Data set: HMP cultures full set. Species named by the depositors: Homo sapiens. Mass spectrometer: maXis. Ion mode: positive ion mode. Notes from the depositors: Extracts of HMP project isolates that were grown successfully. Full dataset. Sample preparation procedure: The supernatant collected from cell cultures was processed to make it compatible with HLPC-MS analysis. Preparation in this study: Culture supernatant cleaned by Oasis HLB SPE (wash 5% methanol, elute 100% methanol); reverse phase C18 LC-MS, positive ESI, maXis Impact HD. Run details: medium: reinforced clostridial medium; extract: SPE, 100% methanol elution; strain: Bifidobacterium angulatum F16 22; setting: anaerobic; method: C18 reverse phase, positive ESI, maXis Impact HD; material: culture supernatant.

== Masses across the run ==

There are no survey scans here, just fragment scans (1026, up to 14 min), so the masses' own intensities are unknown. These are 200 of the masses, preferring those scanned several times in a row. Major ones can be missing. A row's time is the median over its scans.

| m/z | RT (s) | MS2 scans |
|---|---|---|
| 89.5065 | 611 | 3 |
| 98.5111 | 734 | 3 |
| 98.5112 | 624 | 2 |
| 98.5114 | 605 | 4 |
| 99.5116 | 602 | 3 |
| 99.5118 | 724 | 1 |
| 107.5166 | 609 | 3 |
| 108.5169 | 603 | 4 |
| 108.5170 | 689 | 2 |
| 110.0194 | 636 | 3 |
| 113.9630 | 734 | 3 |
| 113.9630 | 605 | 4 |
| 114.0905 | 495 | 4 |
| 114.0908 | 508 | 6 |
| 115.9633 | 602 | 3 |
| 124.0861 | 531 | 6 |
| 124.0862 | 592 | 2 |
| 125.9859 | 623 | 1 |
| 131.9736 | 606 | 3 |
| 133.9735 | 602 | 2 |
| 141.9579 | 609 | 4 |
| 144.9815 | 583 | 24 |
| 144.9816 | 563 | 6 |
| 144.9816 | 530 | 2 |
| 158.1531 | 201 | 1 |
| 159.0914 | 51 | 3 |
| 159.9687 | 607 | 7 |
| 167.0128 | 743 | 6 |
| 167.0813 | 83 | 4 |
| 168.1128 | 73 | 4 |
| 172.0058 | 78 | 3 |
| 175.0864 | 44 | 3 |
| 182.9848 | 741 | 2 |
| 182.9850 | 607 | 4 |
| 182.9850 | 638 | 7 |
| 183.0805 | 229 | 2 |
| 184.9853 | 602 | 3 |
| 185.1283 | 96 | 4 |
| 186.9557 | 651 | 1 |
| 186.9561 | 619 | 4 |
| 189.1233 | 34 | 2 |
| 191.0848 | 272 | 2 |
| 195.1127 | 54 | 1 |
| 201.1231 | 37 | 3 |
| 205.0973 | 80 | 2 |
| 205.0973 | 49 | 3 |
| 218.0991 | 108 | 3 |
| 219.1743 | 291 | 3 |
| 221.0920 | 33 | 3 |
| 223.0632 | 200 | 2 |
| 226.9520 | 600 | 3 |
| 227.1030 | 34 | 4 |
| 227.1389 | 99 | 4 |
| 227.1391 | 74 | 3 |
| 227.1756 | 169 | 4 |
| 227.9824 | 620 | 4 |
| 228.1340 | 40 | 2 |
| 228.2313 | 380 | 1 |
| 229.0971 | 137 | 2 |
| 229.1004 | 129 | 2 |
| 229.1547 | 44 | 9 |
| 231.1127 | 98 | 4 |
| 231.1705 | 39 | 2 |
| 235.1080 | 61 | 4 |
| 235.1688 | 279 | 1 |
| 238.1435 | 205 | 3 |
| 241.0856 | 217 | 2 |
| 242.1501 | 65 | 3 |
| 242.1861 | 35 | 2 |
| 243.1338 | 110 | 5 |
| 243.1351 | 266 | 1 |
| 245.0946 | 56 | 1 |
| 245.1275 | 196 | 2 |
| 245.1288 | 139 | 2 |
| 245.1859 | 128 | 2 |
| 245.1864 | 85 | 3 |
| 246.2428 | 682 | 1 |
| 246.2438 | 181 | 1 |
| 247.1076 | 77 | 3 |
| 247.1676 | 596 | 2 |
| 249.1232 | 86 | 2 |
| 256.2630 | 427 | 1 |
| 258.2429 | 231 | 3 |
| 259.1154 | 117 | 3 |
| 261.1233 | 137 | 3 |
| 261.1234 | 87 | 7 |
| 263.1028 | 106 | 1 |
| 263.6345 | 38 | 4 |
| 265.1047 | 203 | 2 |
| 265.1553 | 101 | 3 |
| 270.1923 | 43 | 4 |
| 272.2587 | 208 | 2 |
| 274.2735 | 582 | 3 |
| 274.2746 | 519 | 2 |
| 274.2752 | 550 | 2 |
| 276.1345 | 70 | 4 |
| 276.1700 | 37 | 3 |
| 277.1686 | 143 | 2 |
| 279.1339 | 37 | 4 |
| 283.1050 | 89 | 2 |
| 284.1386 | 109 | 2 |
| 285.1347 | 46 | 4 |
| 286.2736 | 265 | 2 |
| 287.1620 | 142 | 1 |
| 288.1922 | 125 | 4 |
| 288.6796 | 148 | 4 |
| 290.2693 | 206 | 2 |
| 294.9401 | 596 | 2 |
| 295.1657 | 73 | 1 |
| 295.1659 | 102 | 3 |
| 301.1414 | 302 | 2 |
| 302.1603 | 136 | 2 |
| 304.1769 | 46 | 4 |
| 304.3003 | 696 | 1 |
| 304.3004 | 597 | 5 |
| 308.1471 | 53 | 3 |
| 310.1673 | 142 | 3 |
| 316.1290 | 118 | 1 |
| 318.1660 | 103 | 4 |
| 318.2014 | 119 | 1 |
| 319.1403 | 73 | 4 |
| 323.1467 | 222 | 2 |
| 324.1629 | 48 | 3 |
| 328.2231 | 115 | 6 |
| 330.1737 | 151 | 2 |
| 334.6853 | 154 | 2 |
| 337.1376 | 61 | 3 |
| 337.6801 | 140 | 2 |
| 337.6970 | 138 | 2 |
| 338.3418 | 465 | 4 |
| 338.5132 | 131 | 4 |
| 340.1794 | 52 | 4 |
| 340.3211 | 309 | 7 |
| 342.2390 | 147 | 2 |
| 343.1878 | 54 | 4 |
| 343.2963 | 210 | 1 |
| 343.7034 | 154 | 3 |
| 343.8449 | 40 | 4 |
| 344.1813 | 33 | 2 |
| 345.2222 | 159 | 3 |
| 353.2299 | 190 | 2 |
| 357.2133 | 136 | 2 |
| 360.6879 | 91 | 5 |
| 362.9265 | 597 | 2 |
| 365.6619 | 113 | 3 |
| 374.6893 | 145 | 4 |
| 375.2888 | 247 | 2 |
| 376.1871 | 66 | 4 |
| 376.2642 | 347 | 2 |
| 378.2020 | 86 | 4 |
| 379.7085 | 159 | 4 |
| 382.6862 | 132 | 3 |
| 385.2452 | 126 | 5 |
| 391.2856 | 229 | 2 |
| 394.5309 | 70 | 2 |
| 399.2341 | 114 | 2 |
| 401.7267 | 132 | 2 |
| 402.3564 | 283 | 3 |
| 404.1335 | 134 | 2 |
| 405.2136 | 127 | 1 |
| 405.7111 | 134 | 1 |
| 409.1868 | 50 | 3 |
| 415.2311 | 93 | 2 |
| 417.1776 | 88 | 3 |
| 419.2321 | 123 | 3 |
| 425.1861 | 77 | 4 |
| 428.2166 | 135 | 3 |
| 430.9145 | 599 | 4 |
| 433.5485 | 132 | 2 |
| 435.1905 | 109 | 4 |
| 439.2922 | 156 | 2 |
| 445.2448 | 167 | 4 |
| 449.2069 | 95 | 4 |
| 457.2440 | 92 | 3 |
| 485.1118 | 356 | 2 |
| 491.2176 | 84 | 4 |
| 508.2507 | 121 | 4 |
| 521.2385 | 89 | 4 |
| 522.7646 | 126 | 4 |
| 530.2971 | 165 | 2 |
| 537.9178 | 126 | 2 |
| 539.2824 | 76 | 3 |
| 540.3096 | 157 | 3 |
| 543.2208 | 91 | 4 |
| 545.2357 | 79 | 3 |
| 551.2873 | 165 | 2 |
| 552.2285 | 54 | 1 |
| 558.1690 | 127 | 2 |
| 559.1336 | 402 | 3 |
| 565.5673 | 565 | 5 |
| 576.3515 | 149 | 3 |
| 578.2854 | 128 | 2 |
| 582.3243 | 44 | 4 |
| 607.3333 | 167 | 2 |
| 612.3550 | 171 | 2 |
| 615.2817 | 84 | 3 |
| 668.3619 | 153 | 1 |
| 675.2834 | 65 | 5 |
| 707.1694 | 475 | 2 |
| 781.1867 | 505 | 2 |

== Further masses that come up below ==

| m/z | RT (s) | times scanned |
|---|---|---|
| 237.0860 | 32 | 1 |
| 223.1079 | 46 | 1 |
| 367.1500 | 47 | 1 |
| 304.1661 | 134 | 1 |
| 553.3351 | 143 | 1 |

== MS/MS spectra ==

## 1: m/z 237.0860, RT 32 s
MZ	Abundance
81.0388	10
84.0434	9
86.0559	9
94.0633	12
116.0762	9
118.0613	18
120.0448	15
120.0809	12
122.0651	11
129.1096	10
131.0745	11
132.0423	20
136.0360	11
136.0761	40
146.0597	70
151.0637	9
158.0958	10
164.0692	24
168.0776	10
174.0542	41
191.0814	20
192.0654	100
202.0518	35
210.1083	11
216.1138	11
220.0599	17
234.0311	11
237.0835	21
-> Tentatively Formylkynurenine, NC(CC(=O)c1ccccc1NC=O)C(=O)O (C11H12N2O4, [M+H]+). Confidence 0.61.
Candidates for C11H12N2O4 [M+H]+, with the chance of each:
  Formylkynurenine, NC(CC(=O)c1ccccc1NC=O)C(=O)O 61%
  something else 39%
Peak formulas, by exact mass:
  84.0434 C4H6NO+
  120.0448 C7H6NO+
  120.0809 C8H10N+
  136.0761 C8H10NO+
  146.0597 C9H8NO+ (loss of C2H5NO3)
  164.0692 C9H10NO2+ (loss of C2H3NO2)
  168.0776 C9H12O3+•
  174.0542 C10H8NO2+ (loss of CH5NO2)
  191.0814 C10H11N2O2+ (loss of CH2O2)
  192.0654 C10H10NO3+ (loss of CH3NO)
  220.0599 C11H10NO4+ (loss of NH3)
  237.0835 C11H13N2O4+ precursor

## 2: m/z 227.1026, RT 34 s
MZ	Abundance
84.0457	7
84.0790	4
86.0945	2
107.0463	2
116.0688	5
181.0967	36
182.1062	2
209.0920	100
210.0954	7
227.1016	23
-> Tentatively Cyclo(Pro-Glu), O=C(O)CCC1NC(=O)C2CCCN2C1=O or a related isomer (C10H14N2O4, [M+H]+). Confidence 0.58. Class: Carboxylic acids and derivatives. A better scan would help confirm this.
Peak formulas, by exact mass:
  181.0967 C9H13N2O2+ (loss of CH2O2)
  209.0920 C10H13N2O3+ (loss of H2O)
  227.1016 C10H15N2O4+ precursor

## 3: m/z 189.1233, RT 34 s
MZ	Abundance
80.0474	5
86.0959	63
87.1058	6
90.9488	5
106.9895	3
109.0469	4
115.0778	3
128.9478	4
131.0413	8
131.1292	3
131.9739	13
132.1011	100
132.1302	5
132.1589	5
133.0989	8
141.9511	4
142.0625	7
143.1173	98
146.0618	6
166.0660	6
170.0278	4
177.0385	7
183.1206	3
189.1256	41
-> Tentatively Gly-Leu, CC(C)CC(NC(=O)CN)C(=O)O or a related isomer (C8H16N2O3, [M+H]+). Confidence 0.55. Class: Carboxylic acids and derivatives. A better scan would help confirm this.
Peak formulas, by exact mass:
  86.0959 C5H12N+
  132.1011 C6H14NO2+ (loss of C2H3NO)
  143.1173 C7H15N2O+ (loss of CH2O2)

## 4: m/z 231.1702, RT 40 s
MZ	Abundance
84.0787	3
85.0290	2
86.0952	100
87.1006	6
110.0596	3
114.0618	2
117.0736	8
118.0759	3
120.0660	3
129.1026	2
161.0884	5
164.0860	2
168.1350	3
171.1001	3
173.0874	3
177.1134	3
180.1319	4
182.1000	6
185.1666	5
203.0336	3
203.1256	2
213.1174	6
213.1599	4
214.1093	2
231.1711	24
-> Likely ValylIsoleucine, CCC(C)C(NC(=O)C(N)C(C)C)C(=O)O or a close isomer (C11H22N2O3, [M+H]+). Confidence 0.72. Class: Carboxylic acids and derivatives. A better scan would help confirm this.
Peak formulas, by exact mass:
  86.0952 C5H12N+
  213.1599 C11H21N2O2+ (loss of H2O)
  231.1711 C11H23N2O3+ precursor

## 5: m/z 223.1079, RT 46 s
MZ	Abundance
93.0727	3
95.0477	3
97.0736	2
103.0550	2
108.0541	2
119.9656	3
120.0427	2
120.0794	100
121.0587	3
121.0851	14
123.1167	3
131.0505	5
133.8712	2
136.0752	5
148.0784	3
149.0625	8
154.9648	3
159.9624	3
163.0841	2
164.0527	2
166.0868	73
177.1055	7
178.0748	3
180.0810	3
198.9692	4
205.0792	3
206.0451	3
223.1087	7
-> Likely Glycyl-phenylalanine, NCC(=O)NC(Cc1ccccc1)C(=O)O or a close isomer (C11H14N2O3, [M+H]+). Confidence 0.90. Class: Carboxylic acids and derivatives.
Peak formulas, by exact mass:
  120.0794 C8H10N+
  136.0752 C8H10NO+ (loss of C3H5NO2)
  166.0868 C9H12NO2+ (loss of C2H3NO)
  223.1087 C11H15N2O3+ precursor

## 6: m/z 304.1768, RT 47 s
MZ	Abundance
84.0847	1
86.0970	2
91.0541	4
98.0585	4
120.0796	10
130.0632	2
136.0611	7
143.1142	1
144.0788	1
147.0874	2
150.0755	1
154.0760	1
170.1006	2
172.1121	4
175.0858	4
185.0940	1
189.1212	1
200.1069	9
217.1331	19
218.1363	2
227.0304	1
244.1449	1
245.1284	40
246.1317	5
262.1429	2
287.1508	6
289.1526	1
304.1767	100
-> Likely N=C(N)NCCCC1NC(=O)C(Cc2ccccc2)NC1=O or a close isomer (C15H21N5O2, [M+H]+). Confidence 0.77. Class: Carboxylic acids and derivatives.
Peak formulas, by exact mass:
  91.0541 C7H7+
  120.0796 C8H10N+
  136.0611 C5H6N5+
  147.0874 C4H11N4O2+
  172.1121 C12H14N+
  175.0858 C10H11N2O+
  200.1069 C13H14NO+
  217.1331 C13H17N2O+ (loss of C2H5N3O)
  245.1284 C14H17N2O2+ (loss of CH5N3)
  287.1508 C15H19N4O2+ (loss of NH3)
  304.1767 C15H22N5O2+ precursor

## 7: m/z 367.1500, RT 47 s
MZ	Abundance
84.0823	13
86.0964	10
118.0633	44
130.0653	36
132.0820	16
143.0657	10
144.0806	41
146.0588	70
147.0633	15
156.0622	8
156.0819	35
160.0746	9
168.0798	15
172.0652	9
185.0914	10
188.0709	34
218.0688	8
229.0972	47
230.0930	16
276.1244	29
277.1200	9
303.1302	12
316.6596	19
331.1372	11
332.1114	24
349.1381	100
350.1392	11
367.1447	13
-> Tentatively 1-beta-D-Glucopyranosyl-L-tryptophan, NC(Cc1cn(C2OC(CO)C(O)C(O)C2O)c2ccccc12)C(=O)O (C17H22N2O7, [M+H]+). Confidence 0.50.
Candidates for C17H22N2O7 [M+H]+, with the chance of each:
  1-beta-D-Glucopyranosyl-L-tryptophan, NC(Cc1cn(C2OC(CO)C(O)C(O)C2O)c2ccccc12)C(=O)O 50%
  NC(Cc1c[nH]c2ccccc12)C(=O)OC1C(O)OC(CO)C(O)C1O 8%
  Tryptophan 2-C-mannoside, NC(Cc1c(C2OC(CO)C(O)C(O)C2O)[nH]c2ccccc12)C(=O)O 5%
  NC(Cc1c[nH]c2ccccc12)C(=O)OCC1OC(O)C(O)C(O)C1O 5%
  something else 32%
Peak formulas, by exact mass:
  86.0964 C5H12N+
  130.0653 C9H8N+
  144.0806 C10H10N+
  146.0588 C9H8NO+
  160.0746 C10H10NO+
  168.0798 C12H10N+
  185.0914 C8H13N2O3+
  188.0709 C11H10NO2+
  229.0972 C13H13N2O2+
  230.0930 C14H14O3+•
  303.1302 C13H21NO7+•
  332.1114 C17H18NO6+ (loss of H2O + NH3)
  349.1381 C17H21N2O6+ (loss of H2O)
  367.1447 C17H23N2O7+ precursor

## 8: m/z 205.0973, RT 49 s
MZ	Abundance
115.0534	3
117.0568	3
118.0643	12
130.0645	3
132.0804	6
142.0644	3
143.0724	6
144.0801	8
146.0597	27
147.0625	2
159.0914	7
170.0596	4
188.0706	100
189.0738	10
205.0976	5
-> Neutral formula C11H12N2O2 ([M+H]+); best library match Tryptophan, SMILES NC(Cc1c[nH]c2ccccc12)C(=O)O. Alternative with the same formula: O=C(O)CNCc1c[nH]c2ccccc12. Compound class: Indoles and derivatives.
Peak formulas, by exact mass:
  115.0534 C9H7+ (loss of C2H6N2O2)
  118.0643 C8H8N+ (loss of C3H5NO2)
  130.0645 C9H8N+ (loss of C2H5NO2)
  132.0804 C9H10N+ (loss of C2H3NO2)
  142.0644 C10H8N+ (loss of CH5NO2)
  144.0801 C10H10N+ (loss of CH3NO2)
  146.0597 C9H8NO+ (loss of C2H5NO)
  159.0914 C10H11N2+ (loss of CH2O2)
  170.0596 C11H8NO+ (loss of H2O + NH3)
  188.0706 C11H10NO2+ (loss of NH3)
  205.0976 C11H13N2O2+ precursor

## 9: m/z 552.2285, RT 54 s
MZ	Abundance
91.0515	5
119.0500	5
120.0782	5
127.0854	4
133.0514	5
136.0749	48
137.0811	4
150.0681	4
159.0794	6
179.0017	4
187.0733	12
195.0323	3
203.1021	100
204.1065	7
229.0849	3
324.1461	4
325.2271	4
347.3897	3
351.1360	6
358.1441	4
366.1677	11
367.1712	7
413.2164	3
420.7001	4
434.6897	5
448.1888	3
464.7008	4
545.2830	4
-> Tentatively CC(NC(=O)C(N)CC(=O)O)C(=O)NC(Cc1ccc(O)cc1)C(=O)N1CCCC1C(=O)NC(CO)C(=O)O or a related isomer (C24H33N5O10, [M+H]+). Confidence 0.51. Class: Polypeptides.
Peak formulas, by exact mass:
  127.0854 C6H11N2O+
  133.0514 C6H5N4+
  136.0749 C8H10NO+
  159.0794 C11H11O+
  203.1021 C8H15N2O4+
  325.2271 C21H29N2O+
  351.1360 C13H23N2O9+
  366.1677 C22H24NO4+

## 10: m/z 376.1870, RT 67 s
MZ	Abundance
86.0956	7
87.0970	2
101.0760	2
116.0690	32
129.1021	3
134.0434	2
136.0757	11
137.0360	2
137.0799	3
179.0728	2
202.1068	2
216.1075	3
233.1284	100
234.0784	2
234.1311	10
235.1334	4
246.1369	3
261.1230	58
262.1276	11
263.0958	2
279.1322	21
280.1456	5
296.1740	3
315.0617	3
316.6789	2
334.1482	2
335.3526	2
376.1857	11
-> Likely Pro-Tyr-Pro, O=C(NC(Cc1ccc(O)cc1)C(=O)N1CCCC1C(=O)O)C1CCCN1 or a close isomer (C19H25N3O5, [M+H]+). Confidence 0.72.
Peak formulas, by exact mass:
  86.0956 C5H12N+
  116.0690 C5H10NO2+
  136.0757 C8H10NO+
  233.1284 C13H17N2O2+
  261.1230 C14H17N2O3+
  279.1322 C14H19N2O4+ (loss of C5H7NO)
  280.1456 C17H18N3O+
  376.1857 C19H26N3O5+ precursor

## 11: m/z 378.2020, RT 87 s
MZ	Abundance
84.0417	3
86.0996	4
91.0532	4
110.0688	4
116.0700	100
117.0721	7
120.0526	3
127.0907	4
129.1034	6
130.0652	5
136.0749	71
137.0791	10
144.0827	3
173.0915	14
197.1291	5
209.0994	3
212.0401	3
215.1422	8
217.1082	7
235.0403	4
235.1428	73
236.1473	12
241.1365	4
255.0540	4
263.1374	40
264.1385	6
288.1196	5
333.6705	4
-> Likely Tyr-Val-Pro, CC(C)C(NC(=O)C(N)Cc1ccc(O)cc1)C(=O)N1CCCC1C(=O)O or a close isomer (C19H27N3O5, [M+H]+). Confidence 0.75. Class: Carboxylic acids and derivatives.
Peak formulas, by exact mass:
  91.0532 C7H7+
  116.0700 C5H10NO2+
  130.0652 C9H8N+
  136.0749 C8H10NO+
  173.0915 C7H13N2O3+
  197.1291 C10H17N2O2+
  215.1422 C15H19O+
  235.1428 C13H19N2O2+
  263.1374 C14H19N2O3+

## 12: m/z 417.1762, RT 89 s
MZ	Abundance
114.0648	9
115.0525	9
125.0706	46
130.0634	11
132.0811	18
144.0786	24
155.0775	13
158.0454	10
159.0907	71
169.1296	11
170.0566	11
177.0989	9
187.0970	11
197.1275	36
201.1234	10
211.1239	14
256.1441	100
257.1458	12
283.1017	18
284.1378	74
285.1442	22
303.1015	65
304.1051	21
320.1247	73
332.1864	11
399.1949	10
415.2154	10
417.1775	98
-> Likely O=C(O)CC(NC(=O)C(Cc1c[nH]c2ccccc12)NC(=O)C1CCCN1)C(=O)O or a close isomer (C20H24N4O6, [M+H]+). Confidence 0.75.
Peak formulas, by exact mass:
  114.0648 C4H8N3O+
  125.0706 C6H9N2O+
  132.0811 C9H10N+
  158.0454 C6H8NO4+
  159.0907 C10H11N2+
  197.1275 C10H17N2O2+
  201.1234 C9H17N2O3+
  211.1239 C14H15N2+
  256.1441 C15H18N3O+
  283.1017 C11H15N4O5+
  284.1378 C16H18N3O2+
  285.1442 C13H21N2O5+
  303.1015 C18H13N3O2+•
  417.1775 C20H25N4O6+ precursor

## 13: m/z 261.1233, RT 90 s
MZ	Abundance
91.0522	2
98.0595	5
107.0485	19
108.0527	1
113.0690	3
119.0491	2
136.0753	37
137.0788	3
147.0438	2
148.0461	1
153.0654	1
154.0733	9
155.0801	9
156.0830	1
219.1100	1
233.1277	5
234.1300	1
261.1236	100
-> C14H16N2O3, [M+H]+: cyclo(tyrosyl-prolyl) or an isomer (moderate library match). O=C1C(Cc2ccc(O)cc2)N=C(O)C2CCCN12. (Organic acids and derivatives > Carboxylic acids and derivatives).
Peak formulas, by exact mass:
  98.0595 C5H8NO+
  107.0485 C7H7O+
  119.0491 C8H7O+
  136.0753 C8H10NO+
  147.0438 C9H7O2+
  153.0654 C7H9N2O2+
  154.0733 C7H10N2O2+•
  155.0801 C7H11N2O2+
  233.1277 C13H17N2O2+ (loss of CO)
  261.1236 C14H17N2O3+ precursor

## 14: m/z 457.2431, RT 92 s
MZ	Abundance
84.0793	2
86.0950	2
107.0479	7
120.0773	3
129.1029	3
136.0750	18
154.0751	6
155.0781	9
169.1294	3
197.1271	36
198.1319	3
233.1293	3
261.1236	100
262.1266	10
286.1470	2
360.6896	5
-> Tentatively Mabetailiamide, CC(C)C1NC(=O)C2CCCN2C(=O)C(Cc2ccc(O)cc2)NC(=O)C2CCCN2C1=O or a related isomer (C24H32N4O5, [M+H]+). Confidence 0.58. Class: Carboxylic acids and derivatives.
Peak formulas, by exact mass:
  107.0479 C7H7O+
  136.0750 C8H10NO+
  197.1271 C10H17N2O2+
  261.1236 C14H17N2O3+

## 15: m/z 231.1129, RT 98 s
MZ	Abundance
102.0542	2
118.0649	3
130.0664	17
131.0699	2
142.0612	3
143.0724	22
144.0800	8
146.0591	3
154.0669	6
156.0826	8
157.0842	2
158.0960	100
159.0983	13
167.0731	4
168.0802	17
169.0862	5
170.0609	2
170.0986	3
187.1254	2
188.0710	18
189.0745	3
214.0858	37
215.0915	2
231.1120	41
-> [M+H]+, C13H14N2O2, CC1NC(C(=O)O)Cc2c1[nH]c1ccccc21, Tetrahydroharman-3-carboxylic acid [level 2] A positional isomer or stereoisomer could give the same spectrum. Class: Harmala alkaloids.
Peak formulas, by exact mass:
  102.0542 C4H8NO2+
  118.0649 C8H8N+
  143.0724 C10H9N+•
  144.0800 C10H10N+ (loss of C3H5NO2)
  146.0591 C9H8NO+ (loss of C4H7NO)
  158.0960 C11H12N+ (loss of C2H3NO2)
  168.0802 C12H10N+ (loss of CH5NO2)
  188.0710 C11H10NO2+ (loss of C2H5N)
  214.0858 C13H12NO2+ (loss of NH3)
  231.1120 C13H15N2O2+ precursor

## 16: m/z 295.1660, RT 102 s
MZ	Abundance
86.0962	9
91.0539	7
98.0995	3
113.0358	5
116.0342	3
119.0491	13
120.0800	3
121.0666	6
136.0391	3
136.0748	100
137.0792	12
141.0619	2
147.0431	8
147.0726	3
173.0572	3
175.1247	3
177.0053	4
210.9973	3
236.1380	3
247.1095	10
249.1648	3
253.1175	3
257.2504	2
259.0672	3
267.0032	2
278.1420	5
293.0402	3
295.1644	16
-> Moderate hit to H-Tyr-Leu-OH, CC(C)CC(NC(=O)C(N)Cc1ccc(O)cc1)C(=O)O; C15H22N2O4 as [M+H]+. The formula is firmer than the structure. Ambiguous: H-Tyr-Ile-OH (CCC(C)C(NC(=O)C(N)Cc1ccc(O)cc1)C(=O)O) fits too. Belongs to Organic acids and derivatives > Carboxylic acids and derivatives.
Peak formulas, by exact mass:
  86.0962 C5H12N+
  91.0539 C7H7+
  119.0491 C8H7O+
  136.0748 C8H10NO+
  147.0431 C9H7O2+
  295.1644 C15H23N2O4+ precursor

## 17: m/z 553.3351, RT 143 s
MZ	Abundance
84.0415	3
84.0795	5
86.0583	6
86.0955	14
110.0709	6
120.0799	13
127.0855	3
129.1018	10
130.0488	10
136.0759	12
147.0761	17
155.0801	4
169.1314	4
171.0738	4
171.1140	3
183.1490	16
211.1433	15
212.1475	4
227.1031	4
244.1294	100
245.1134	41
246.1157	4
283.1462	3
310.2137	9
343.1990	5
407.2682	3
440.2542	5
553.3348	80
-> Tentatively CC(C)CC(N)C(=O)N1CCCC1C(=O)NC(C(=O)N1CCCC1C(=O)NC(CCC(N)=O)C(=O)O)C(C)C or a related isomer (C26H44N6O7, [M+H]+). Confidence 0.56.
Peak formulas, by exact mass:
  84.0795 C5H10N+
  86.0955 C5H12N+
  110.0709 C5H8N3+
  120.0799 C8H10N+
  129.1018 C6H13N2O+
  130.0488 C5H8NO3+
  136.0759 C8H10NO+
  147.0761 C5H11N2O3+
  155.0801 C7H11N2O2+
  183.1490 C10H19N2O+
  211.1433 C11H19N2O2+
  244.1294 C10H18N3O4+
  440.2542 C25H34N3O4+
  553.3348 C26H45N6O7+ precursor

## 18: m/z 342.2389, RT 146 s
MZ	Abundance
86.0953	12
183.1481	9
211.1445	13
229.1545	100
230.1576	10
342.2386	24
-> diprotin A, C17H31N3O4, [M+H]+, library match (level 2). SMILES CCC(C)C(N)C(=O)N1CCCC1C(=O)NC(C(=O)O)C(C)CC A positional isomer or stereoisomer could give the same spectrum. Class: Carboxylic acids and derivatives.
Peak formulas, by exact mass:
  86.0953 C5H12N+
  183.1481 C10H19N2O+
  211.1445 C11H19N2O2+
  229.1545 C11H21N2O3+
  342.2386 C17H32N3O4+ precursor

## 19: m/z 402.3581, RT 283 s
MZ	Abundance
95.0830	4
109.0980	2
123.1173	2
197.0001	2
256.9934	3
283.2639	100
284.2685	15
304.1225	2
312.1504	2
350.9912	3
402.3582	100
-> Tentatively 2-hexadecanoyloxyethyl-bis(2-hydroxyethyl)-methylazanium, CCCCCCCCCCCCCCCC(=O)OCC[N+](C)(CCO)CCO or a related isomer (C23H48NO4, [M]+). Confidence 0.67.
Peak formulas, by exact mass:
  283.2639 C18H35O2+
  402.3582 C23H48NO4+ precursor

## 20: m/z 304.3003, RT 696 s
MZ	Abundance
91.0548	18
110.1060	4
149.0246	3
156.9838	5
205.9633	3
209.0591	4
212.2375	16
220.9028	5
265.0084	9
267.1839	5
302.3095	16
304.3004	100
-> Tentatively Benzododecinium, CCCCCCCCCCCC[N+](C)(C)Cc1ccccc1 or a related isomer (C21H38N, [M]+).

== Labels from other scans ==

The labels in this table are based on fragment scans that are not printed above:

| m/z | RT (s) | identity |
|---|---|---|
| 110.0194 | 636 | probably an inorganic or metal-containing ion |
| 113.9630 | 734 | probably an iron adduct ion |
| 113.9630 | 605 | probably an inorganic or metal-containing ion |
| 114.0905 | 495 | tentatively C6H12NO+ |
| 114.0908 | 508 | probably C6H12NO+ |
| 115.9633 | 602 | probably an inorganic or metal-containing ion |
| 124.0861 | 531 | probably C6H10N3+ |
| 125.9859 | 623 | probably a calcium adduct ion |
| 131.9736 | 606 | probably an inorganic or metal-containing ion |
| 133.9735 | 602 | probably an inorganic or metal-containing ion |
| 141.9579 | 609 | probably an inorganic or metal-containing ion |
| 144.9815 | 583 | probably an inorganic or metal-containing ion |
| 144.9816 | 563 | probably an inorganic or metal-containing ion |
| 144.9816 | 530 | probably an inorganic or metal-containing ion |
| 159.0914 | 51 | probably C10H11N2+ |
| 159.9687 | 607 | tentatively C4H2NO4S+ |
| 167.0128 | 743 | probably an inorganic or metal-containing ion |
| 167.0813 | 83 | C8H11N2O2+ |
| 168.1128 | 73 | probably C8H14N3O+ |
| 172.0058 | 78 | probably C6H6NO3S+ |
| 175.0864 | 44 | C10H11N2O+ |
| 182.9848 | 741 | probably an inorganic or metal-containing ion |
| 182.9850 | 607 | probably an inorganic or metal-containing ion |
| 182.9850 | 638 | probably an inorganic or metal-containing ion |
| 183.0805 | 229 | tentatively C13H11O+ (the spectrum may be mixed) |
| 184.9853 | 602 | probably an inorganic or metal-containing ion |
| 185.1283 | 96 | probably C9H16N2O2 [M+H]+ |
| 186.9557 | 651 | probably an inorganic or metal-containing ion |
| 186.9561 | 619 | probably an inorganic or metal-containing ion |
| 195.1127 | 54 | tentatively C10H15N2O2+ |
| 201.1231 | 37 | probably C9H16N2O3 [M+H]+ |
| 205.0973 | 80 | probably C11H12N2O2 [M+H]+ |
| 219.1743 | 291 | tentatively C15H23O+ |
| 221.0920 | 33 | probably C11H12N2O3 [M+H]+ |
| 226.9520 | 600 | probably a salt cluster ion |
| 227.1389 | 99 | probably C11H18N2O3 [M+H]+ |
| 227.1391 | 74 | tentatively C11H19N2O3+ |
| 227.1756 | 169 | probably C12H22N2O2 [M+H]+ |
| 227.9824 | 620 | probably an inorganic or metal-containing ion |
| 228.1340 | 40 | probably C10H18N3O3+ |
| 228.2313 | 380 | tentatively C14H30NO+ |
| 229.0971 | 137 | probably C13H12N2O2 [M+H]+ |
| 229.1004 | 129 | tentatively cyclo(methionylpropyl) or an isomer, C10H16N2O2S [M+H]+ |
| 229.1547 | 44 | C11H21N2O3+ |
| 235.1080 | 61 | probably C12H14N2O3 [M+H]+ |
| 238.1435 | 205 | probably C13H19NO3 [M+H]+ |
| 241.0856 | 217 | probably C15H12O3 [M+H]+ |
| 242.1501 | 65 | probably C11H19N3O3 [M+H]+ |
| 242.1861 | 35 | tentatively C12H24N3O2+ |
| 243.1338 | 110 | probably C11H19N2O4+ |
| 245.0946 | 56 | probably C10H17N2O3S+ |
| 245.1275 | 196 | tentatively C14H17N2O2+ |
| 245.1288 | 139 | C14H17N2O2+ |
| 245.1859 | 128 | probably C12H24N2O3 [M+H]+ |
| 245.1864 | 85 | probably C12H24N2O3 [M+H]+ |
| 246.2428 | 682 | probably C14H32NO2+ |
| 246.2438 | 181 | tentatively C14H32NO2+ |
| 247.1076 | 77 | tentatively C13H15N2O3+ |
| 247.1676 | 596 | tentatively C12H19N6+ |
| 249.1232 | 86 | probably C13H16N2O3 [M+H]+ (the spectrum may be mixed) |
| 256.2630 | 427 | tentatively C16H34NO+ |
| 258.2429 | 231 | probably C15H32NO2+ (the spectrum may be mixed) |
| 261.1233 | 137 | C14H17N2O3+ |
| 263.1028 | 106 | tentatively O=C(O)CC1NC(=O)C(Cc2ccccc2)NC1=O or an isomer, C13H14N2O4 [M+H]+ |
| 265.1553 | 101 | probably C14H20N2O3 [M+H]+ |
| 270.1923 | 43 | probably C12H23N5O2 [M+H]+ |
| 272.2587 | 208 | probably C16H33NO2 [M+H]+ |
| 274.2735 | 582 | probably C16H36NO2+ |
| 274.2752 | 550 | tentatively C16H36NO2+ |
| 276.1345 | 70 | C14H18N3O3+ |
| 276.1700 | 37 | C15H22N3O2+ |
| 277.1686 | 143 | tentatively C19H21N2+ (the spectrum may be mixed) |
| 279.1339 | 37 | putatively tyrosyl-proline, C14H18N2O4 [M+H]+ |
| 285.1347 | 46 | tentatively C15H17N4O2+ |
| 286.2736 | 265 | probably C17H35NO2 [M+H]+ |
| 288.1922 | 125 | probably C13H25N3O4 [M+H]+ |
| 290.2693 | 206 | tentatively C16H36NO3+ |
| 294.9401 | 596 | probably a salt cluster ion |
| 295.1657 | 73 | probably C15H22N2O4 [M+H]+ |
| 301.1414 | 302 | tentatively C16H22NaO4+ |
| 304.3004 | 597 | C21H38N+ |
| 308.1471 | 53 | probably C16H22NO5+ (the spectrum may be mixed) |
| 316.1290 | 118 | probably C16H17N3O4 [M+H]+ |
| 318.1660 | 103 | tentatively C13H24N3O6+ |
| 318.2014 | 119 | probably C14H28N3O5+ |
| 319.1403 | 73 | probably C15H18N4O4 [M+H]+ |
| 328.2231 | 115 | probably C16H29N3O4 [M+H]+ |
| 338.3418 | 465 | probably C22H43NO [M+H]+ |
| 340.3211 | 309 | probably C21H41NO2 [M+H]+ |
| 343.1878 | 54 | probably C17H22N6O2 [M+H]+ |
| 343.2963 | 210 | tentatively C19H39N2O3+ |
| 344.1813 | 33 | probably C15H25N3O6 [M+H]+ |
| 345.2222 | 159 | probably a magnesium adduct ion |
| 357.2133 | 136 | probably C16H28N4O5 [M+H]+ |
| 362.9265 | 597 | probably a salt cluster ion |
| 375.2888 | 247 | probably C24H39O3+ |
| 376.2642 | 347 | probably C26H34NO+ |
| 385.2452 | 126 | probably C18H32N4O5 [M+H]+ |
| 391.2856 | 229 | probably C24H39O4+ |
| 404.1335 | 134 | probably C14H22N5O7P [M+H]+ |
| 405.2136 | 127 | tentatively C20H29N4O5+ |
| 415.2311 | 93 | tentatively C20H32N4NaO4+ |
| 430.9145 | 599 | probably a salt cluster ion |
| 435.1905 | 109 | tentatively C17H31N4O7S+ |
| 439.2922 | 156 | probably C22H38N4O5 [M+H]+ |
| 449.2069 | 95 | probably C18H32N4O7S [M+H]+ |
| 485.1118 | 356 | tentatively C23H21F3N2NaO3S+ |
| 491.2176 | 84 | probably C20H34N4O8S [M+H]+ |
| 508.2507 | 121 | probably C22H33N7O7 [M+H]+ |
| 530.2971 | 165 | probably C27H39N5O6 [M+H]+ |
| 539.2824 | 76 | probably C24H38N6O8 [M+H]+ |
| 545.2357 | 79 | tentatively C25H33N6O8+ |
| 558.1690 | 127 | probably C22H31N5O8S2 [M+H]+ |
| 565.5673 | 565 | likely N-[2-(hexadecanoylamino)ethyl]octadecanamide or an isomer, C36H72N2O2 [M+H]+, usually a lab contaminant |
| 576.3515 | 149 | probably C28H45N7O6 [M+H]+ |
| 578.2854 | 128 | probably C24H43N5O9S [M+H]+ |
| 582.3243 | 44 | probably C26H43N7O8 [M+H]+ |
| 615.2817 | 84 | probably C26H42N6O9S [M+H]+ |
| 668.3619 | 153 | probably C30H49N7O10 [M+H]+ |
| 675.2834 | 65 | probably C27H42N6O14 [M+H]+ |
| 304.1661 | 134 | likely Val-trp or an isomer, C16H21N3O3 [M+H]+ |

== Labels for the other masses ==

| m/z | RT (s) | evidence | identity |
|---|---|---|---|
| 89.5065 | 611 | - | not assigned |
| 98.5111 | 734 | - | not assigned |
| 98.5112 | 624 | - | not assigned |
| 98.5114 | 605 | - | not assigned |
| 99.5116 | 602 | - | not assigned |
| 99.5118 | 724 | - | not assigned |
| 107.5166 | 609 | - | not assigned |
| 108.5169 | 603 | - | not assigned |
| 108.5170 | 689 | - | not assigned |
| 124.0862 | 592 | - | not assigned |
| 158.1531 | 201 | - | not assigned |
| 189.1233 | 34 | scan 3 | tentatively Gly-Leu or an isomer, C8H16N2O3 [M+H]+ |
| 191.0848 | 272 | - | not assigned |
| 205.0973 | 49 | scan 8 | putatively Tryptophan or an isomer, C11H12N2O2 [M+H]+ |
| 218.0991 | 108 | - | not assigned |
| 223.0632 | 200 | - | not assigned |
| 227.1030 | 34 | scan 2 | tentatively Cyclo(Pro-Glu) or an isomer, C10H14N2O4 [M+H]+ |
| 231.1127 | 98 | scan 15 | putatively Tetrahydroharman-3-carboxylic acid, C13H14N2O2 [M+H]+ |
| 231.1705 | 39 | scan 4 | likely ValylIsoleucine or an isomer, C11H22N2O3 [M+H]+ |
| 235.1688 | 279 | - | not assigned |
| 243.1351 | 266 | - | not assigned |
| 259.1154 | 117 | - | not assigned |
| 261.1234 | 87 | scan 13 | tentatively cyclo(tyrosyl-prolyl) or an isomer, C14H16N2O3 [M+H]+ |
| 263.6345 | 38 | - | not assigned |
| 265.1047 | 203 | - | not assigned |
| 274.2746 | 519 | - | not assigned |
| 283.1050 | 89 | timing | probably [M+Na]+ of the molecule that gives 261.1234 (tentatively cyclo(tyrosyl-prolyl) or an isomer) |
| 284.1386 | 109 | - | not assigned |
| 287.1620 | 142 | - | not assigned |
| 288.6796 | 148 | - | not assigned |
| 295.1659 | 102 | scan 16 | tentatively H-Tyr-Leu-OH or an isomer, C15H22N2O4 [M+H]+ |
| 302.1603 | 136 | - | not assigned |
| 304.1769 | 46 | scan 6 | likely N=C(N)NCCCC1NC(=O)C(Cc2ccccc2)NC1=O or an isomer, C15H21N5O2 [M+H]+ |
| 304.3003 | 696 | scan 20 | tentatively Benzododecinium or an isomer, C21H38N [M]+, usually a lab contaminant |
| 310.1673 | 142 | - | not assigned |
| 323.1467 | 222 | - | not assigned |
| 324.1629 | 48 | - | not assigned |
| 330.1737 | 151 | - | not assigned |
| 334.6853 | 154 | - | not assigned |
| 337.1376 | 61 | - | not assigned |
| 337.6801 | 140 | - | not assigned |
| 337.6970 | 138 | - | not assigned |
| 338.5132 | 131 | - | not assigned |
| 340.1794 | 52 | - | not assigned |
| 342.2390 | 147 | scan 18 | putatively diprotin A or an isomer, C17H31N3O4 [M+H]+ |
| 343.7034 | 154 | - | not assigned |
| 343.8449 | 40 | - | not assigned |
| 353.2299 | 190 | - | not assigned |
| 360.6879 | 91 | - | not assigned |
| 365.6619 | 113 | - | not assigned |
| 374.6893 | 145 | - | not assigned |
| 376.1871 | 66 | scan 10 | likely Pro-Tyr-Pro or an isomer, C19H25N3O5 [M+H]+ |
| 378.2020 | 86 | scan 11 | likely Tyr-Val-Pro or an isomer, C19H27N3O5 [M+H]+ |
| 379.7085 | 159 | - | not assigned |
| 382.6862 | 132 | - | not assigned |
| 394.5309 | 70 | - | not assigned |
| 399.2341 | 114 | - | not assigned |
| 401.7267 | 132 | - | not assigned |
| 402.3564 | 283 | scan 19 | tentatively 2-hexadecanoyloxyethyl-bis(2-hydroxyethyl)-methylazanium or an isomer, C23H48NO4 [M]+, usually a lab contaminant |
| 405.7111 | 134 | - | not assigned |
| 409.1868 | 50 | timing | probably [2M+H]+ of the molecule that gives 205.0973 (putatively Tryptophan or an isomer) |
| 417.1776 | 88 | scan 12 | likely O=C(O)CC(NC(=O)C(Cc1c[nH]c2ccccc12)NC(=O)C1CCCN1)C(=O)O or an isomer, C20H24N4O6 [M+H]+ |
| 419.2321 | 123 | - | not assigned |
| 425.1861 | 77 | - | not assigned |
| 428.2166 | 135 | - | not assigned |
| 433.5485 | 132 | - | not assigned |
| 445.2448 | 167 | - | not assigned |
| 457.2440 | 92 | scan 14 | tentatively Mabetailiamide or an isomer, C24H32N4O5 [M+H]+ |
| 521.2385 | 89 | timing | probably [2M+H]+ of the molecule that gives 261.1234 (tentatively cyclo(tyrosyl-prolyl) or an isomer) |
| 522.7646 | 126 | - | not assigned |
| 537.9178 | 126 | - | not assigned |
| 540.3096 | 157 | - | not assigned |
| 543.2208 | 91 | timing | probably [2M+Na]+ of the molecule that gives 261.1234 (tentatively cyclo(tyrosyl-prolyl) or an isomer) |
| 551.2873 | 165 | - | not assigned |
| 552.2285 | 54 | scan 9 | tentatively CC(NC(=O)C(N)CC(=O)O)C(=O)NC(Cc1ccc(O)cc1)C(=O)N1CCCC1C(=O)NC(CO)C(=O)O or an isomer, C24H33N5O10 [M+H]+ |
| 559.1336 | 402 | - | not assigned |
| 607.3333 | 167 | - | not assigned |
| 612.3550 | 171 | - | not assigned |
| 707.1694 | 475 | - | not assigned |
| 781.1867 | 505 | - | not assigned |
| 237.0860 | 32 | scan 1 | tentatively Formylkynurenine, C11H12N2O4 [M+H]+ |
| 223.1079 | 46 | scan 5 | likely Glycyl-phenylalanine or an isomer, C11H14N2O3 [M+H]+ |
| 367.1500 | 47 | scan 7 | tentatively 1-beta-D-Glucopyranosyl-L-tryptophan, C17H22N2O7 [M+H]+ |
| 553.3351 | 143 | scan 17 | tentatively CC(C)CC(N)C(=O)N1CCCC1C(=O)NC(C(=O)N1CCCC1C(=O)NC(CCC(N)=O)C(=O)O)C(C)C or an isomer, C26H44N6O7 [M+H]+ |

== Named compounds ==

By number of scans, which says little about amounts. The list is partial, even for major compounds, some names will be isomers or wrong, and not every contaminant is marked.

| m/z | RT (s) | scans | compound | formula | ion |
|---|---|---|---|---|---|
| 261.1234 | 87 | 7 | tentatively cyclo(tyrosyl-prolyl) or an isomer | C14H16N2O3 | [M+H]+ |
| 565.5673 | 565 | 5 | likely N-[2-(hexadecanoylamino)ethyl]octadecanamide or an isomer, usually a lab contaminant | C36H72N2O2 | [M+H]+ |
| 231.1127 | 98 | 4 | putatively Tetrahydroharman-3-carboxylic acid | C13H14N2O2 | [M+H]+ |
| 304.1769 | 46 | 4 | likely N=C(N)NCCCC1NC(=O)C(Cc2ccccc2)NC1=O or an isomer | C15H21N5O2 | [M+H]+ |
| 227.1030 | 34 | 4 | tentatively Cyclo(Pro-Glu) or an isomer | C10H14N2O4 | [M+H]+ |
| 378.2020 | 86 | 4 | likely Tyr-Val-Pro or an isomer | C19H27N3O5 | [M+H]+ |
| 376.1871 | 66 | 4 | likely Pro-Tyr-Pro or an isomer | C19H25N3O5 | [M+H]+ |
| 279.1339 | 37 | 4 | putatively tyrosyl-proline | C14H18N2O4 | [M+H]+ |
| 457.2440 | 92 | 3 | tentatively Mabetailiamide or an isomer | C24H32N4O5 | [M+H]+ |
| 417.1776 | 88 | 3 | likely O=C(O)CC(NC(=O)C(Cc1c[nH]c2ccccc12)NC(=O)C1CCCN1)C(=O)O or an isomer | C20H24N4O6 | [M+H]+ |
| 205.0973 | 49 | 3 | putatively Tryptophan or an isomer | C11H12N2O2 | [M+H]+ |
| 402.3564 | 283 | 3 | tentatively 2-hexadecanoyloxyethyl-bis(2-hydroxyethyl)-methylazanium or an isomer, usually a lab contaminant | C23H48NO4 | [M]+ |
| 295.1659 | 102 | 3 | tentatively H-Tyr-Leu-OH or an isomer | C15H22N2O4 | [M+H]+ |
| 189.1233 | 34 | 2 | tentatively Gly-Leu or an isomer | C8H16N2O3 | [M+H]+ |
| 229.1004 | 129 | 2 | tentatively cyclo(methionylpropyl) or an isomer | C10H16N2O2S | [M+H]+ |
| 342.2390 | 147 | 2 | putatively diprotin A or an isomer | C17H31N3O4 | [M+H]+ |
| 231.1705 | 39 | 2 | likely ValylIsoleucine or an isomer | C11H22N2O3 | [M+H]+ |
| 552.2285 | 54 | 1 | tentatively CC(NC(=O)C(N)CC(=O)O)C(=O)NC(Cc1ccc(O)cc1)C(=O)N1CCCC1C(=O)NC(CO)C(=O)O or an isomer | C24H33N5O10 | [M+H]+ |
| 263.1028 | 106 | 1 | tentatively O=C(O)CC1NC(=O)C(Cc2ccccc2)NC1=O or an isomer | C13H14N2O4 | [M+H]+ |
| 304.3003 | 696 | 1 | tentatively Benzododecinium or an isomer, usually a lab contaminant | C21H38N | [M]+ |
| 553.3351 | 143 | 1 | tentatively CC(C)CC(N)C(=O)N1CCCC1C(=O)NC(C(=O)N1CCCC1C(=O)NC(CCC(N)=O)C(=O)O)C(C)C or an isomer | C26H44N6O7 | [M+H]+ |
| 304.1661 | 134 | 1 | likely Val-trp or an isomer | C16H21N3O3 | [M+H]+ |
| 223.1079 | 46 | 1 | likely Glycyl-phenylalanine or an isomer | C11H14N2O3 | [M+H]+ |
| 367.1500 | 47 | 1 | tentatively 1-beta-D-Glucopyranosyl-L-tryptophan | C17H22N2O7 | [M+H]+ |
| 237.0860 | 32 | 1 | tentatively Formylkynurenine | C11H12N2O4 | [M+H]+ |